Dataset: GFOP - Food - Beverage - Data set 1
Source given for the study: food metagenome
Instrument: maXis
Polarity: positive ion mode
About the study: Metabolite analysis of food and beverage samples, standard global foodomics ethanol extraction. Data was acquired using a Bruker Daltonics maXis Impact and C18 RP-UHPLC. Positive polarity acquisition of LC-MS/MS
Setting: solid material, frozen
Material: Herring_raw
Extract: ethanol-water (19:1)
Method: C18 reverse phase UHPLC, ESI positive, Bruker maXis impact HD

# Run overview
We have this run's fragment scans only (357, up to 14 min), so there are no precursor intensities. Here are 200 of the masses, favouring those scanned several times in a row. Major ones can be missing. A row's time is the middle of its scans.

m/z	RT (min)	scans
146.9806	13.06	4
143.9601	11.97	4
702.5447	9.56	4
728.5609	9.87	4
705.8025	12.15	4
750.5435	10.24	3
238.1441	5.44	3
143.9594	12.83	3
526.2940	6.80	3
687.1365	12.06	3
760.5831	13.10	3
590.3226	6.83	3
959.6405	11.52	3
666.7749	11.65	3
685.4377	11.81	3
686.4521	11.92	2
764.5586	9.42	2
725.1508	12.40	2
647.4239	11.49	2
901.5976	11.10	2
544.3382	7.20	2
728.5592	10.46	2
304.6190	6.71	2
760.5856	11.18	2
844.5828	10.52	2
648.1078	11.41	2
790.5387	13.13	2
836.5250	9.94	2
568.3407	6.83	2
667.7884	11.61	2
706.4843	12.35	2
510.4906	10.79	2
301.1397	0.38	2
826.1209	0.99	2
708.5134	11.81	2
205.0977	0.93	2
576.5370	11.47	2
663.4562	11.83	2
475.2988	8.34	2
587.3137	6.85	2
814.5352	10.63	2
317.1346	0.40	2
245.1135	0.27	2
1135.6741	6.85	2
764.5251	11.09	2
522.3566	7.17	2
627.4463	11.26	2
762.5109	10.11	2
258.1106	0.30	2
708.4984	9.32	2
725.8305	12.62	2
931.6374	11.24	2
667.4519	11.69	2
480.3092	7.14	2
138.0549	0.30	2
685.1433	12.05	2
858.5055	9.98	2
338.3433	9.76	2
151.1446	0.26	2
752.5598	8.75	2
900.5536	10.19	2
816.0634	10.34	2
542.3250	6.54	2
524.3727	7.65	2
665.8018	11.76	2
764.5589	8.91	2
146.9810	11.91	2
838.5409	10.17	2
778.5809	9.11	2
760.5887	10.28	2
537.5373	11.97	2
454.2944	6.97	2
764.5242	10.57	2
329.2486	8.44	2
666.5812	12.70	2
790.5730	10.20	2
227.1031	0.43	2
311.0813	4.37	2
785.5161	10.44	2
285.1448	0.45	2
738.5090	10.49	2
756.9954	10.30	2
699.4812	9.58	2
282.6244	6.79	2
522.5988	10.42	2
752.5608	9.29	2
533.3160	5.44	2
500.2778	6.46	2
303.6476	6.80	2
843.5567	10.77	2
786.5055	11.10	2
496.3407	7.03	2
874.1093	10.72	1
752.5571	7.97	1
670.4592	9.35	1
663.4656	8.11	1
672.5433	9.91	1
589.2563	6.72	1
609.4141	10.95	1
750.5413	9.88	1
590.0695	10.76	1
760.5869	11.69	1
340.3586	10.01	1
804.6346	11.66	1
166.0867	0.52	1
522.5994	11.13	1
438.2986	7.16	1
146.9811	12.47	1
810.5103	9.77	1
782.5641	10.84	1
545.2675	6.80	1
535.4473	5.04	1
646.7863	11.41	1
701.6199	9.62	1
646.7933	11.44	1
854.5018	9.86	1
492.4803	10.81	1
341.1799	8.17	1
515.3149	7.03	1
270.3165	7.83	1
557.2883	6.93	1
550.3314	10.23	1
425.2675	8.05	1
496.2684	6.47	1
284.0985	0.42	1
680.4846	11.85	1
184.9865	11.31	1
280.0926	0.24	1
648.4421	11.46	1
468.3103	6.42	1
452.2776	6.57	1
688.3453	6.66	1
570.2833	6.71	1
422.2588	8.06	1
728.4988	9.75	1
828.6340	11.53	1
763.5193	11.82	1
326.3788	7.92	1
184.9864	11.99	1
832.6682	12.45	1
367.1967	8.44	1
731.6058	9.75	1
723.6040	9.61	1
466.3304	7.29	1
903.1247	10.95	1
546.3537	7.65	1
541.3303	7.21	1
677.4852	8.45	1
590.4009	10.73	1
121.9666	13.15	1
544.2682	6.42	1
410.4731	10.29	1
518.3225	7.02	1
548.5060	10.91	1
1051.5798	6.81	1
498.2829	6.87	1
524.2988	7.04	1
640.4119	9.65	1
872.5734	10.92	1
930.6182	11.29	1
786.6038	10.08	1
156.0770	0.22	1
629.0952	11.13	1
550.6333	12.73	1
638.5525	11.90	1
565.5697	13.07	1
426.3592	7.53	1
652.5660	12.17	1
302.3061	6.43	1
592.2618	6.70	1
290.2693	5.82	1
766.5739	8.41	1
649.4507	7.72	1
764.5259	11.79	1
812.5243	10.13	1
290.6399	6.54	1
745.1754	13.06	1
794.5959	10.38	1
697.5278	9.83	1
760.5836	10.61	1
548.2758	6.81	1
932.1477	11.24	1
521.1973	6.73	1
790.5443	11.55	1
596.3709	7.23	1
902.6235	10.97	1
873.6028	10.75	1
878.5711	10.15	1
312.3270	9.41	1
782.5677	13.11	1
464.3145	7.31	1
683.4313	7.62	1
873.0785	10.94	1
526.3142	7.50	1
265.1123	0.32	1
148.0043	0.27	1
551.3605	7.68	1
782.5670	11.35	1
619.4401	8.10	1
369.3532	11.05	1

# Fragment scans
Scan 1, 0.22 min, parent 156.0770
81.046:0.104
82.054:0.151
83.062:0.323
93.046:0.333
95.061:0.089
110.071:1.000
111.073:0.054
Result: C6H9N3O2, seen as [M+H]+. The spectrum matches histidine, NC(Cc1cnc[nH]1)C(=O)O (MSI level 2).
Peak assignments:
  110.071 = C5H8N3+ histidine immonium
  95.061 = C5H7N2+ (loss of CH3NO2)
  93.046 = C5H5N2+ (loss of CH5NO2)

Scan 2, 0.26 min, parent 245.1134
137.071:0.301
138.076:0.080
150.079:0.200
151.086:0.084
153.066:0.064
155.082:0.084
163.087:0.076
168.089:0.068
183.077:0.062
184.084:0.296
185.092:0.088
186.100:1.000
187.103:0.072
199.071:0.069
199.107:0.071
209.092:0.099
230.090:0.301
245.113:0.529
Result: [M+H]+ of C10H16N2O5, probably Palythine, COC1=C(NCC(=O)O)CC(O)(CO)CC1=N.
Peak assignments:
  245.113 = precursor
  230.090 = C9H14N2O5+•
  209.092 = C10H13N2O3+ (loss of 2 H2O)
  183.077 = C8H11N2O3+ (loss of C2H6O2)
  163.087 = C9H11N2O+
  155.082 = C7H11N2O2+ (loss of C3H6O3)
  153.066 = C7H9N2O2+ (loss of C3H8O3)
  150.079 = C8H10N2O+•
  137.071 = C7H9N2O+
Ranked candidates for C10H16N2O5 [M+H]+:
  0.81 Palythine, COC1=C(NCC(=O)O)CC(O)(CO)CC1=N
  0.19 something else

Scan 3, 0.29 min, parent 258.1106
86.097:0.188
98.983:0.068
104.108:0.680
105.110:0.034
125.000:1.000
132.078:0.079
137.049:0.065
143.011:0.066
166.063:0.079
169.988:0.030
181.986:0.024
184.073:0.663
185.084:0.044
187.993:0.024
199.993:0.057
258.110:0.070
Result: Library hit: Glycero-3-phosphocholine; C8H20NO6P; [M+H]+; C[N+](C)(C)CCOP(=O)([O-])OCC(O)CO.
Peak assignments:
  258.110 = precursor
  166.063 = C5H13NO3P+ (piece *P(=O)([O-])OCC[N+](C)(C)C)
  125.000 = C2H6O4P+
  104.108 = C5H14NO+ choline
  86.097 = C5H12N+

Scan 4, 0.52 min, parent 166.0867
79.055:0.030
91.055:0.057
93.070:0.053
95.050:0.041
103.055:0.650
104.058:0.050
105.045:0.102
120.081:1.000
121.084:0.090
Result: Neutral formula C9H11NO2 ([M+H]+); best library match Phenylalanine, SMILES NC(Cc1ccccc1)C(=O)O.
Peak assignments:
  120.081 = C8H10N+ phenylalanine immonium
  103.055 = C8H7+ (loss of CH5NO2)
  95.050 = C6H7O+ (loss of C3H5NO)
  93.070 = C7H9+ (piece *Cc1ccccc1)
  91.055 = C7H7+ benzyl/tropylium
  79.055 = C6H7+ (piece *c1ccccc1)

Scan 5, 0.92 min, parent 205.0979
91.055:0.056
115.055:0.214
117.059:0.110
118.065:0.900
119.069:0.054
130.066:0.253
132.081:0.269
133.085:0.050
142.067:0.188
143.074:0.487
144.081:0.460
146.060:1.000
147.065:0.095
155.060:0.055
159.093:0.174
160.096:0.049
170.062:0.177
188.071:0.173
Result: Tryptophan, C11H12N2O2, [M+H]+, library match (level 2). SMILES NC(Cc1c[nH]c2ccccc12)C(=O)O.
Peak assignments:
  188.071 = C11H10NO2+ (loss of NH3)
  159.093 = C10H11N2+ tryptophan immonium
  146.060 = C9H8NO+ (loss of C2H5NO)
  144.081 = C10H10N+ (loss of CH3NO2)
  143.074 = C10H9N+•
  132.081 = C9H10N+ (piece *Cc1c[nH]c2ccccc12)
  130.066 = C9H8N+ indolylmethyl (quinolinium)
  118.065 = C8H8N+ (piece *c1c[nH]c2ccccc12)
  117.059 = C8H7N+•
  115.055 = C9H7+ (loss of C2H6N2O2)
  91.055 = C7H7+

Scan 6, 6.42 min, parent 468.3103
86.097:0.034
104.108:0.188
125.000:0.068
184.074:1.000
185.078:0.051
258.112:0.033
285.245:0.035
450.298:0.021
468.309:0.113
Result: Fragments are those of a lysophosphatidylcholine. Mass fits LPC 14:0, C22H46NO7P, as [M+H]+.
Peak assignments:
  468.309 = precursor
  125.000 = C2H6O4P+
  104.108 = C5H14NO+

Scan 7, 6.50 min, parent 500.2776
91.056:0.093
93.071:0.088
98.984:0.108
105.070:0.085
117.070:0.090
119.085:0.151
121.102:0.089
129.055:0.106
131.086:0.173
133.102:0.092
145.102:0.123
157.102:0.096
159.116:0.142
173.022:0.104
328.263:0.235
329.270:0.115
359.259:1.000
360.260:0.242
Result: Fragments are those of a lysophosphatidylethanolamine. Mass fits LPE 20:5, C25H42NO7P, as [M+H]+.
Peak assignments:
  359.259 = C23H35O3+
  329.270 = C19H37O4+
  173.022 = C3H10O6P+
  157.102 = C12H13+
  145.102 = C11H13+
  133.102 = C10H13+
  131.086 = C10H11+
  129.055 = C6H9O3+
  121.102 = C9H13+
  119.085 = C9H11+
  117.070 = C9H9+
  105.070 = C8H9+
  98.984 = H4O4P+
  93.071 = C7H9+

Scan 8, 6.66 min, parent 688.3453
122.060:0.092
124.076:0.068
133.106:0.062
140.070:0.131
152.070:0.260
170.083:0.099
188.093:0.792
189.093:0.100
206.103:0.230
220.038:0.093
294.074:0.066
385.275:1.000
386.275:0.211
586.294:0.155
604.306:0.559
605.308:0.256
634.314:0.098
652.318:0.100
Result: Tentatively CCC=CCC=CCC=CCC=CCC=CCC=CCCC(=O)OC(CO)COP(=O)(O)OCCNCC1(O)OCC(O)C(O)C1O or a related isomer (C33H54NO12P, [M+H]+).
Peak assignments:
  604.306 = C32H47NO8P+
  586.294 = C32H45NO7P+
  385.275 = C25H37O3+
  294.074 = C10H17NO7P+
  220.038 = C7H11NO5P+
  206.103 = C8H16NO5+
  188.093 = C8H14NO4+
  140.070 = C7H10NO2+
  124.076 = C7H10NO+
  122.060 = C7H8NO+
Ranked candidates for C33H54NO12P [M+H]+:
  0.37 CCC=CCC=CCC=CCC=CCC=CCC=CCCC(=O)OC(CO)COP(=O)(O)OCCNCC1(O)OCC(O)C(O)C1O
  0.33 CCC=CCC=CCC=CCC=CCC=CCC=CCCC(=O)OCC(O)COP(=O)(O)OCCNCC1(O)OCC(O)C(O)C1O
  0.30 something else

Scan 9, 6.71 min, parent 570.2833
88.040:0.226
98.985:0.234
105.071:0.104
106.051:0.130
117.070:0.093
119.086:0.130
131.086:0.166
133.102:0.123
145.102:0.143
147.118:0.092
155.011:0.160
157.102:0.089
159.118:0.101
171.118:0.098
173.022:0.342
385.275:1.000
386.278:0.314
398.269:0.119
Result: LPS 22:6, C28H44NO9P, [M+H]+ (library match).
Peak assignments:
  173.022 = C3H10O6P+
  171.118 = C13H15+
  159.118 = C12H15+
  157.102 = C12H13+
  155.011 = C3H8O5P+
  147.118 = C11H15+
  145.102 = C11H13+
  133.102 = C10H13+
  131.086 = C10H11+
  119.086 = C9H11+
  117.070 = C9H9+
  106.051 = C3H8NO3+
  105.071 = C8H9+
  98.985 = H4O4P+

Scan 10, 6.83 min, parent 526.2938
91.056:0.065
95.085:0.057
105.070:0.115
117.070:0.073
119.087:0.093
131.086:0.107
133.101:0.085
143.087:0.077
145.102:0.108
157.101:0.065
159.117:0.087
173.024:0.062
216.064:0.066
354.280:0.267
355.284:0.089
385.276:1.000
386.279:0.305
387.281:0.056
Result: Lipid: LPE 22:6 (C27H44NO7P, [M+H]+).
Peak assignments:
  385.276 = C25H37O3+
  354.280 = C24H36NO+
  216.064 = C5H15NO6P+
  157.101 = C12H13+
  145.102 = C11H13+
  143.087 = C11H11+
  131.086 = C10H11+
  119.087 = C9H11+
  117.070 = C9H9+
  105.070 = C8H9+
  95.085 = C7H11+

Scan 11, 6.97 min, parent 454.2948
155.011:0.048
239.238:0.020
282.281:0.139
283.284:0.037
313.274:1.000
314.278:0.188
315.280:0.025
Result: Level 3: LPE 16:0 | C21H44NO7P | [M+H]+.
Peak assignments:
  313.274 = C19H37O3+
  282.281 = C18H36NO+
  155.011 = C3H8O5P+

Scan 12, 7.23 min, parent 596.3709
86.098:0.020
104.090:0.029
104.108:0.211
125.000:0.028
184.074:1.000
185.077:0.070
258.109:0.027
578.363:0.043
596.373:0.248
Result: Level 3: LPC 24:6 | C32H54NO7P | [M+H]+.
Peak assignments:
  596.373 = precursor
  578.363 = C32H53NO6P+ (loss of H2O)
  104.108 = C5H14NO+

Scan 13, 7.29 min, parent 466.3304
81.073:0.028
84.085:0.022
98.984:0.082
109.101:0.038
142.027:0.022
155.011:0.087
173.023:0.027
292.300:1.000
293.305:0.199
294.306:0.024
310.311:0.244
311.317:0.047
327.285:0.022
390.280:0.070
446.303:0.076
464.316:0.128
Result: Probably LPE O-18:1, C23H48NO6P, as [M+H]+.
Peak assignments:
  310.311 = C20H40NO+
  292.300 = C20H38N+
  155.011 = C3H8O5P+
  98.984 = H4O4P+

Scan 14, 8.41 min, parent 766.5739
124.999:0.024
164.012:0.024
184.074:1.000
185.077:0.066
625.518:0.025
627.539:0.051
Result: ether phosphatidylcholine; PC O-36:5; C44H80NO7P; [M+H]+. Sum composition; the individual chains are not resolved.
Peak assignments:
  627.539 = C41H71O4+

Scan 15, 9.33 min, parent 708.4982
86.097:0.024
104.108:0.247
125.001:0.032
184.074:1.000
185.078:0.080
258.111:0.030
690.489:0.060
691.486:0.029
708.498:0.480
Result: Lipid: PC O-32:6 (C40H70NO7P, [M+H]+).
Peak assignments:
  708.498 = precursor
  690.489 = C40H69NO6P+ (loss of H2O)
  104.108 = C5H14NO+

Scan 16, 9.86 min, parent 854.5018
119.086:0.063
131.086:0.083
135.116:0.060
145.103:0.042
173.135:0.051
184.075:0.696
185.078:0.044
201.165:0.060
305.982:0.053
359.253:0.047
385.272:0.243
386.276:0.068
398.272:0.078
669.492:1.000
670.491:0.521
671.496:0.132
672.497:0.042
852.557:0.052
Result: Lipid: PS 42:11 (C48H72NO10P, [M+H]+). Only the total of carbons and double bonds is known.
Peak assignments:
  669.492 = C45H65O4+
  398.272 = C25H36NO3+
  385.272 = C18H42O6P+
  201.165 = C15H21+
  145.103 = C11H13+
  131.086 = C10H11+
  119.086 = C9H11+

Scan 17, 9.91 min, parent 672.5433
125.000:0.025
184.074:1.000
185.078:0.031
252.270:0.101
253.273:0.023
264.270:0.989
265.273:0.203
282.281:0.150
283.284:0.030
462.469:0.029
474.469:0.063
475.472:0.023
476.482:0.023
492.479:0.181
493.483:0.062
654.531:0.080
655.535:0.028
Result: [M+H]+ of HexCer 18:1;O2/14:0, C38H73NO8 (rule-based lipid annotation).
Peak assignments:
  654.531 = C38H72NO7+ (loss of H2O)
  492.479 = C32H62NO2+
  474.469 = C32H60NO+
  282.281 = C18H36NO+
  264.270 = C18H34N+
  252.270 = C17H34N+

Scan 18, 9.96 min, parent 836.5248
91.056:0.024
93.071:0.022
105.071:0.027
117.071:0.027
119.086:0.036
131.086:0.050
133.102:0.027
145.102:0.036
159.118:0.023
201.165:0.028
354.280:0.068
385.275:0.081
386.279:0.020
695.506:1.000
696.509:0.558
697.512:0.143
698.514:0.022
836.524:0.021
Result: phosphatidylethanolamine; PE 44:12; C49H74NO8P; [M+H]+.
Peak assignments:
  836.524 = precursor
  695.506 = C47H67O4+
  385.275 = C25H37O3+
  354.280 = C24H36NO+
  131.086 = C10H11+

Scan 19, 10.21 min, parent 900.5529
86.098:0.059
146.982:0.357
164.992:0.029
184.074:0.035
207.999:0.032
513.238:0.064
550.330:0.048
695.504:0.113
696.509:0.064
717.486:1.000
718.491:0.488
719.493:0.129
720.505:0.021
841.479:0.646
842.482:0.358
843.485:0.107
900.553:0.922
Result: Probably PC 44:12, C52H80NO8P, as [M+Na]+.
Peak assignments:
  900.553 = precursor
  841.479 = C49H71NaO8P+ (loss of C3H9N)
  513.238 = C27H39NaO6P+
  146.982 = C2H5NaO4P+

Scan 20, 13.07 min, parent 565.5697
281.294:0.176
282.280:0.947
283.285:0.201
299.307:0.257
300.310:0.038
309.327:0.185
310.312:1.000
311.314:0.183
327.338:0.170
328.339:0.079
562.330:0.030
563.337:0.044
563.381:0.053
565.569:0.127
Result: Tentatively N-[2-(hexadecanoylamino)ethyl]octadecanamide, CCCCCCCCCCCCCCCCCC(=O)NCCNC(=O)CCCCCCCCCCCCCCC or a related isomer (C36H72N2O2, [M+H]+).
Peak assignments:
  565.569 = precursor
  327.338 = C20H43N2O+
  310.312 = C20H40NO+
  309.327 = C20H41N2+
  299.307 = C18H39N2O+
  282.280 = C18H36NO+

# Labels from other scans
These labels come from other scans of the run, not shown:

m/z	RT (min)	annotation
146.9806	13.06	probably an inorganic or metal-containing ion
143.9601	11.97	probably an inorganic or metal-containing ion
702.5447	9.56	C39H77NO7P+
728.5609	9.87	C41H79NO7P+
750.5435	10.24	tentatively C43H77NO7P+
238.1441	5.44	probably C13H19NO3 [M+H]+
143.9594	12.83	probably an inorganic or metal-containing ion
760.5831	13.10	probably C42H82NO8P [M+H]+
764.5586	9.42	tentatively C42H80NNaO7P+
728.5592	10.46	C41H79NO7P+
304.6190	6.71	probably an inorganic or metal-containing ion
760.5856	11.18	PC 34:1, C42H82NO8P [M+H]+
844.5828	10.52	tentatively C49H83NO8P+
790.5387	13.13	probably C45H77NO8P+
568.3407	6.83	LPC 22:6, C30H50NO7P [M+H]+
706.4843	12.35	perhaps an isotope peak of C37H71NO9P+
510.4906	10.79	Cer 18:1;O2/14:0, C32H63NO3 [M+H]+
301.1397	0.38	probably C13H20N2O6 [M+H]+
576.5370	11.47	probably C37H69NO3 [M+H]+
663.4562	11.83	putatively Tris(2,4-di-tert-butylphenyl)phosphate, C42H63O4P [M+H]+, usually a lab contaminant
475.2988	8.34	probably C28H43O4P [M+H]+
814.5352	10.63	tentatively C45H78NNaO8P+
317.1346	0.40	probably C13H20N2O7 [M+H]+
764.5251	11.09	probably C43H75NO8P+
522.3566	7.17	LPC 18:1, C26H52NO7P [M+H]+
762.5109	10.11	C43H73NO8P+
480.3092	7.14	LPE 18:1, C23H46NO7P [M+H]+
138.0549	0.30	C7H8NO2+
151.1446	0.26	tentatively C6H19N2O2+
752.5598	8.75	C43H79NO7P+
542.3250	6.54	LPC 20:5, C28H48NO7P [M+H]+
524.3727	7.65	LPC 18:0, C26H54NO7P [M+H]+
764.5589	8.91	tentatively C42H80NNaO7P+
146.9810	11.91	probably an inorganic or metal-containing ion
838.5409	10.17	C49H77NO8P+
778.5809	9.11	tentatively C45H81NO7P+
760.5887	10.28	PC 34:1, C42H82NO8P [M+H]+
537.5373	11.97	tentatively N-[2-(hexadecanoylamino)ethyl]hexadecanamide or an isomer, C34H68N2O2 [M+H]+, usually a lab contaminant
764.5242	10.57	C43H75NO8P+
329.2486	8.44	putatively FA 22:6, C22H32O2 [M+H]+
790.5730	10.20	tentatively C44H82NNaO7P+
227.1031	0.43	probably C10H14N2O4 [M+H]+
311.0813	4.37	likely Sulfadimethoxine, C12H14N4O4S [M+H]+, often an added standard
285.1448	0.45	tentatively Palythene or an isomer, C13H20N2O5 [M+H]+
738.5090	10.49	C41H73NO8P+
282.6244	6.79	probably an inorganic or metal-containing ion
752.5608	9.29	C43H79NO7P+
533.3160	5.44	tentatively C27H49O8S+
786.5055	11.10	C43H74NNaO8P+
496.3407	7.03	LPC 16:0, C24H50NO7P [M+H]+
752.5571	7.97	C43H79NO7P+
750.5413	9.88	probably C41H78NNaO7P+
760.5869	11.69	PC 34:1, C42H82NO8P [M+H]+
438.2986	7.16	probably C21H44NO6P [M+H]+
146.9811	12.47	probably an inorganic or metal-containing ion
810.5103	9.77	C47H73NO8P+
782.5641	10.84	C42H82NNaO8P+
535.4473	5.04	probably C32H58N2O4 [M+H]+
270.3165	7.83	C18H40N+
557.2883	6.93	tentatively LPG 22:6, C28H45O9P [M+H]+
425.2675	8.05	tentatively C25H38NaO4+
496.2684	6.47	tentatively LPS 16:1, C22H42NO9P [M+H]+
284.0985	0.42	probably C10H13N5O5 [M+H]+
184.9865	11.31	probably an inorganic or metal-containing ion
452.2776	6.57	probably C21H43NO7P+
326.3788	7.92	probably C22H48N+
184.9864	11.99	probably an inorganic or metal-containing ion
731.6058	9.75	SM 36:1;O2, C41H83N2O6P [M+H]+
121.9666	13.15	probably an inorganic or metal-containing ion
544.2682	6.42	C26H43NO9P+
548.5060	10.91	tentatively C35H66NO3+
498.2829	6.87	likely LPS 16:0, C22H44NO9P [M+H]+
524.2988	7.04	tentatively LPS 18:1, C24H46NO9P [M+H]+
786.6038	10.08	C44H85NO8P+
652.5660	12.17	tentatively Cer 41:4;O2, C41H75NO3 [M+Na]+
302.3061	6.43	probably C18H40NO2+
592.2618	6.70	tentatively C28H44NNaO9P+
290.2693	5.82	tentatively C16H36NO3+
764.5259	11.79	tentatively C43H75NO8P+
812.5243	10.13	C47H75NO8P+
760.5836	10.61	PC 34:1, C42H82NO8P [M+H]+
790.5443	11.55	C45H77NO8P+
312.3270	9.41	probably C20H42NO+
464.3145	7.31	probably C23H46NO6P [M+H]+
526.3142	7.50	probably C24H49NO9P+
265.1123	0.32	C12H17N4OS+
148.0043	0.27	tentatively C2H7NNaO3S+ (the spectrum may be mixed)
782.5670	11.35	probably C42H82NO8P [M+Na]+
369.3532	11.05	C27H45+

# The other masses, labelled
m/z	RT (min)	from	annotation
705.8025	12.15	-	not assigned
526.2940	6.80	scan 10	LPE 22:6, C27H44NO7P [M+H]+
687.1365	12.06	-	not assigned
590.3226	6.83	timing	probably [M+Na]+ of the molecule that gives 568.3407 (LPC 22:6)
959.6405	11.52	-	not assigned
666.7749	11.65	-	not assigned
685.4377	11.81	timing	probably [M+Na]+ of the molecule that gives 663.4562 (putatively Tris(2,4-di-tert-butylphenyl)phosphate), usually a lab contaminant
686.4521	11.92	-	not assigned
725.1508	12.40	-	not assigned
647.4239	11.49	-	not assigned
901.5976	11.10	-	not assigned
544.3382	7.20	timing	probably [M+Na]+ of the molecule that gives 522.3566 (LPC 18:1)
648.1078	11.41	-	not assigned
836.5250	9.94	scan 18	PE 44:12, C49H74NO8P [M+H]+
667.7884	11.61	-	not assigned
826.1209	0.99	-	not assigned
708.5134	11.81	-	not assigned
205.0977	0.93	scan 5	putatively Tryptophan, C11H12N2O2 [M+H]+
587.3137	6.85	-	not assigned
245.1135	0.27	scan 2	likely Palythine, C10H16N2O5 [M+H]+
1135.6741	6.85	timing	probably [2M+H]+ of the molecule that gives 568.3407 (LPC 22:6)
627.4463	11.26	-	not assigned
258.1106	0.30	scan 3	putatively Glycero-3-phosphocholine, C8H20NO6P [M+H]+
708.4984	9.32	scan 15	PC O-32:6, C40H70NO7P [M+H]+
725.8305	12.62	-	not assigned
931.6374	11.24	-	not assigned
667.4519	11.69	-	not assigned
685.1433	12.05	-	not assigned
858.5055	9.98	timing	probably [M+Na]+ of the molecule that gives 836.5250 (PE 44:12)
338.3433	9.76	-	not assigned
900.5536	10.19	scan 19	likely PC 44:12, C52H80NO8P [M+Na]+
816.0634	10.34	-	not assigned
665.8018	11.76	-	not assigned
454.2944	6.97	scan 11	LPE 16:0, C21H44NO7P [M+H]+
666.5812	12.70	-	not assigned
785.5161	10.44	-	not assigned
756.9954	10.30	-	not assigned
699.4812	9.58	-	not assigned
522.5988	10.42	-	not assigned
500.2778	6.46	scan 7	LPE 20:5, C25H42NO7P [M+H]+
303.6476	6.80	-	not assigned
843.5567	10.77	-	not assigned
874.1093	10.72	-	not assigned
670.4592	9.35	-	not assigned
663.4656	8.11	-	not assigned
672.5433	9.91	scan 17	HexCer 18:1;O2/14:0, C38H73NO8 [M+H]+
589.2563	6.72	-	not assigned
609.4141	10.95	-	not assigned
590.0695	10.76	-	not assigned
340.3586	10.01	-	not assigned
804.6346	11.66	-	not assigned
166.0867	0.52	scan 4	putatively Phenylalanine, C9H11NO2 [M+H]+
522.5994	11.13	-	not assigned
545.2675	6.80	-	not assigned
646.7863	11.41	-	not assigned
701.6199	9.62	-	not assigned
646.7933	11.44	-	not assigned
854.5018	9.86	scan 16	PS 42:11, C48H72NO10P [M+H]+
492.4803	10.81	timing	probably [M+H-H2O]+ of the molecule that gives 510.4906 (Cer 18:1;O2/14:0)
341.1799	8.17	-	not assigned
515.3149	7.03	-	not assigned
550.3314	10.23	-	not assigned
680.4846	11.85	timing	probably [M+NH4]+ of the molecule that gives 663.4562 (putatively Tris(2,4-di-tert-butylphenyl)phosphate), usually a lab contaminant
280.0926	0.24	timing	probably [M+Na]+ of the molecule that gives 258.1106 (putatively Glycero-3-phosphocholine)
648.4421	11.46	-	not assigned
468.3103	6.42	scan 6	LPC 14:0, C22H46NO7P [M+H]+
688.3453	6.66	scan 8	tentatively CCC=CCC=CCC=CCC=CCC=CCC=CCCC(=O)OC(CO)COP(=O)(O)OCCNCC1(O)OCC(O)C(O)C1O or an isomer, C33H54NO12P [M+H]+
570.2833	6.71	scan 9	putatively LPS 22:6, C28H44NO9P [M+H]+
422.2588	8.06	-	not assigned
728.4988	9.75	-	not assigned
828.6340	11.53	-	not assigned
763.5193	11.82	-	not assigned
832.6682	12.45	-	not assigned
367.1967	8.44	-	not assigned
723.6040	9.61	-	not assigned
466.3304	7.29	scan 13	likely LPE O-18:1, C23H48NO6P [M+H]+
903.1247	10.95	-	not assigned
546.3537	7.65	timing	probably [M+Na]+ of the molecule that gives 524.3727 (LPC 18:0)
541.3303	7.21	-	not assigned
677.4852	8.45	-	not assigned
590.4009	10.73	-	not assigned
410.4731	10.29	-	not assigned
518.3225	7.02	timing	probably [M+Na]+ of the molecule that gives 496.3407 (LPC 16:0)
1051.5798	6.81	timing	probably [2M+H]+ of the molecule that gives 526.2940 (LPE 22:6)
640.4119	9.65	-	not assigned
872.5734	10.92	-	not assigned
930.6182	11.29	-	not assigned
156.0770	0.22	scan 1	putatively histidine, C6H9N3O2 [M+H]+
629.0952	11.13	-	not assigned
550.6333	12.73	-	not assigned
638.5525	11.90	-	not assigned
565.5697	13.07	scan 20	tentatively N-[2-(hexadecanoylamino)ethyl]octadecanamide or an isomer, C36H72N2O2 [M+H]+, usually a lab contaminant
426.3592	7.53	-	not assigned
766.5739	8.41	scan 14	PC O-36:5, C44H80NO7P [M+H]+
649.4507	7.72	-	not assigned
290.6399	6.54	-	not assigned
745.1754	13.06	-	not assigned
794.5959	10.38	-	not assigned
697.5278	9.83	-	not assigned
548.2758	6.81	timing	probably [M+Na]+ of the molecule that gives 526.2940 (LPE 22:6)
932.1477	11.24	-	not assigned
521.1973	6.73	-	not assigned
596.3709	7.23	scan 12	LPC 24:6, C32H54NO7P [M+H]+
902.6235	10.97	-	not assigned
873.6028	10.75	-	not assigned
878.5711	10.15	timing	probably [M+H]+ of the molecule that gives 900.5536 (likely PC 44:12)
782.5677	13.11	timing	probably [M+Na]+ of the molecule that gives 760.5831 (C42H82NO8P)
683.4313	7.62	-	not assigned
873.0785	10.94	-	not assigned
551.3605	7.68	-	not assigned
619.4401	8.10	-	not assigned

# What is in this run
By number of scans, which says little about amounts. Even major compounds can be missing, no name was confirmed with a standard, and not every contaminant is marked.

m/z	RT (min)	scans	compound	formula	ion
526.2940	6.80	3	LPE 22:6	C27H44NO7P	[M+H]+
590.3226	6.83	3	LPC 22:6	C30H50NO7P	probably [M+Na]+
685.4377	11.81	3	putatively Tris(2,4-di-tert-butylphenyl)phosphate, usually a lab contaminant	C42H63O4P	probably [M+Na]+
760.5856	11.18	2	PC 34:1	C42H82NO8P	[M+H]+
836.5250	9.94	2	PE 44:12	C49H74NO8P	[M+H]+
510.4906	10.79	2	Cer 18:1;O2/14:0	C32H63NO3	[M+H]+
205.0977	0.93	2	putatively Tryptophan	C11H12N2O2	[M+H]+
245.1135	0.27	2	likely Palythine	C10H16N2O5	[M+H]+
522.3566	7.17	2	LPC 18:1	C26H52NO7P	[M+H]+
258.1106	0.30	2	putatively Glycero-3-phosphocholine	C8H20NO6P	[M+H]+
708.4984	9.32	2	PC O-32:6	C40H70NO7P	[M+H]+
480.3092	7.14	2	LPE 18:1	C23H46NO7P	[M+H]+
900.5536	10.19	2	likely PC 44:12	C52H80NO8P	[M+Na]+
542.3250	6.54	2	LPC 20:5	C28H48NO7P	[M+H]+
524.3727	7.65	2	LPC 18:0	C26H54NO7P	[M+H]+
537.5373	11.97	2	tentatively N-[2-(hexadecanoylamino)ethyl]hexadecanamide or an isomer, usually a lab contaminant	C34H68N2O2	[M+H]+
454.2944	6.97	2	LPE 16:0	C21H44NO7P	[M+H]+
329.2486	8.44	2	putatively FA 22:6	C22H32O2	[M+H]+
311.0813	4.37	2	likely Sulfadimethoxine, often an added standard	C12H14N4O4S	[M+H]+
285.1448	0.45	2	tentatively Palythene or an isomer	C13H20N2O5	[M+H]+
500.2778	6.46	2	LPE 20:5	C25H42NO7P	[M+H]+
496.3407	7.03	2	LPC 16:0	C24H50NO7P	[M+H]+
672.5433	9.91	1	HexCer 18:1;O2/14:0	C38H73NO8	[M+H]+
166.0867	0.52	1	putatively Phenylalanine	C9H11NO2	[M+H]+
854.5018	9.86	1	PS 42:11	C48H72NO10P	[M+H]+
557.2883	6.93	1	tentatively LPG 22:6	C28H45O9P	[M+H]+
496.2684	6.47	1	tentatively LPS 16:1	C22H42NO9P	[M+H]+
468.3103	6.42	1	LPC 14:0	C22H46NO7P	[M+H]+
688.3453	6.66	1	tentatively CCC=CCC=CCC=CCC=CCC=CCC=CCCC(=O)OC(CO)COP(=O)(O)OCCNCC1(O)OCC(O)C(O)C1O or an isomer	C33H54NO12P	[M+H]+
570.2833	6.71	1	putatively LPS 22:6	C28H44NO9P	[M+H]+
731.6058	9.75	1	SM 36:1;O2	C41H83N2O6P	[M+H]+
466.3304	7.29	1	likely LPE O-18:1	C23H48NO6P	[M+H]+
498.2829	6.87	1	likely LPS 16:0	C22H44NO9P	[M+H]+
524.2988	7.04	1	tentatively LPS 18:1	C24H46NO9P	[M+H]+
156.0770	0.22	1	putatively histidine	C6H9N3O2	[M+H]+
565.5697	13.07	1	tentatively N-[2-(hexadecanoylamino)ethyl]octadecanamide or an isomer, usually a lab contaminant	C36H72N2O2	[M+H]+
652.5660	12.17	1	tentatively Cer 41:4;O2	C41H75NO3	[M+Na]+
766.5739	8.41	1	PC O-36:5	C44H80NO7P	[M+H]+
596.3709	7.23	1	LPC 24:6	C32H54NO7P	[M+H]+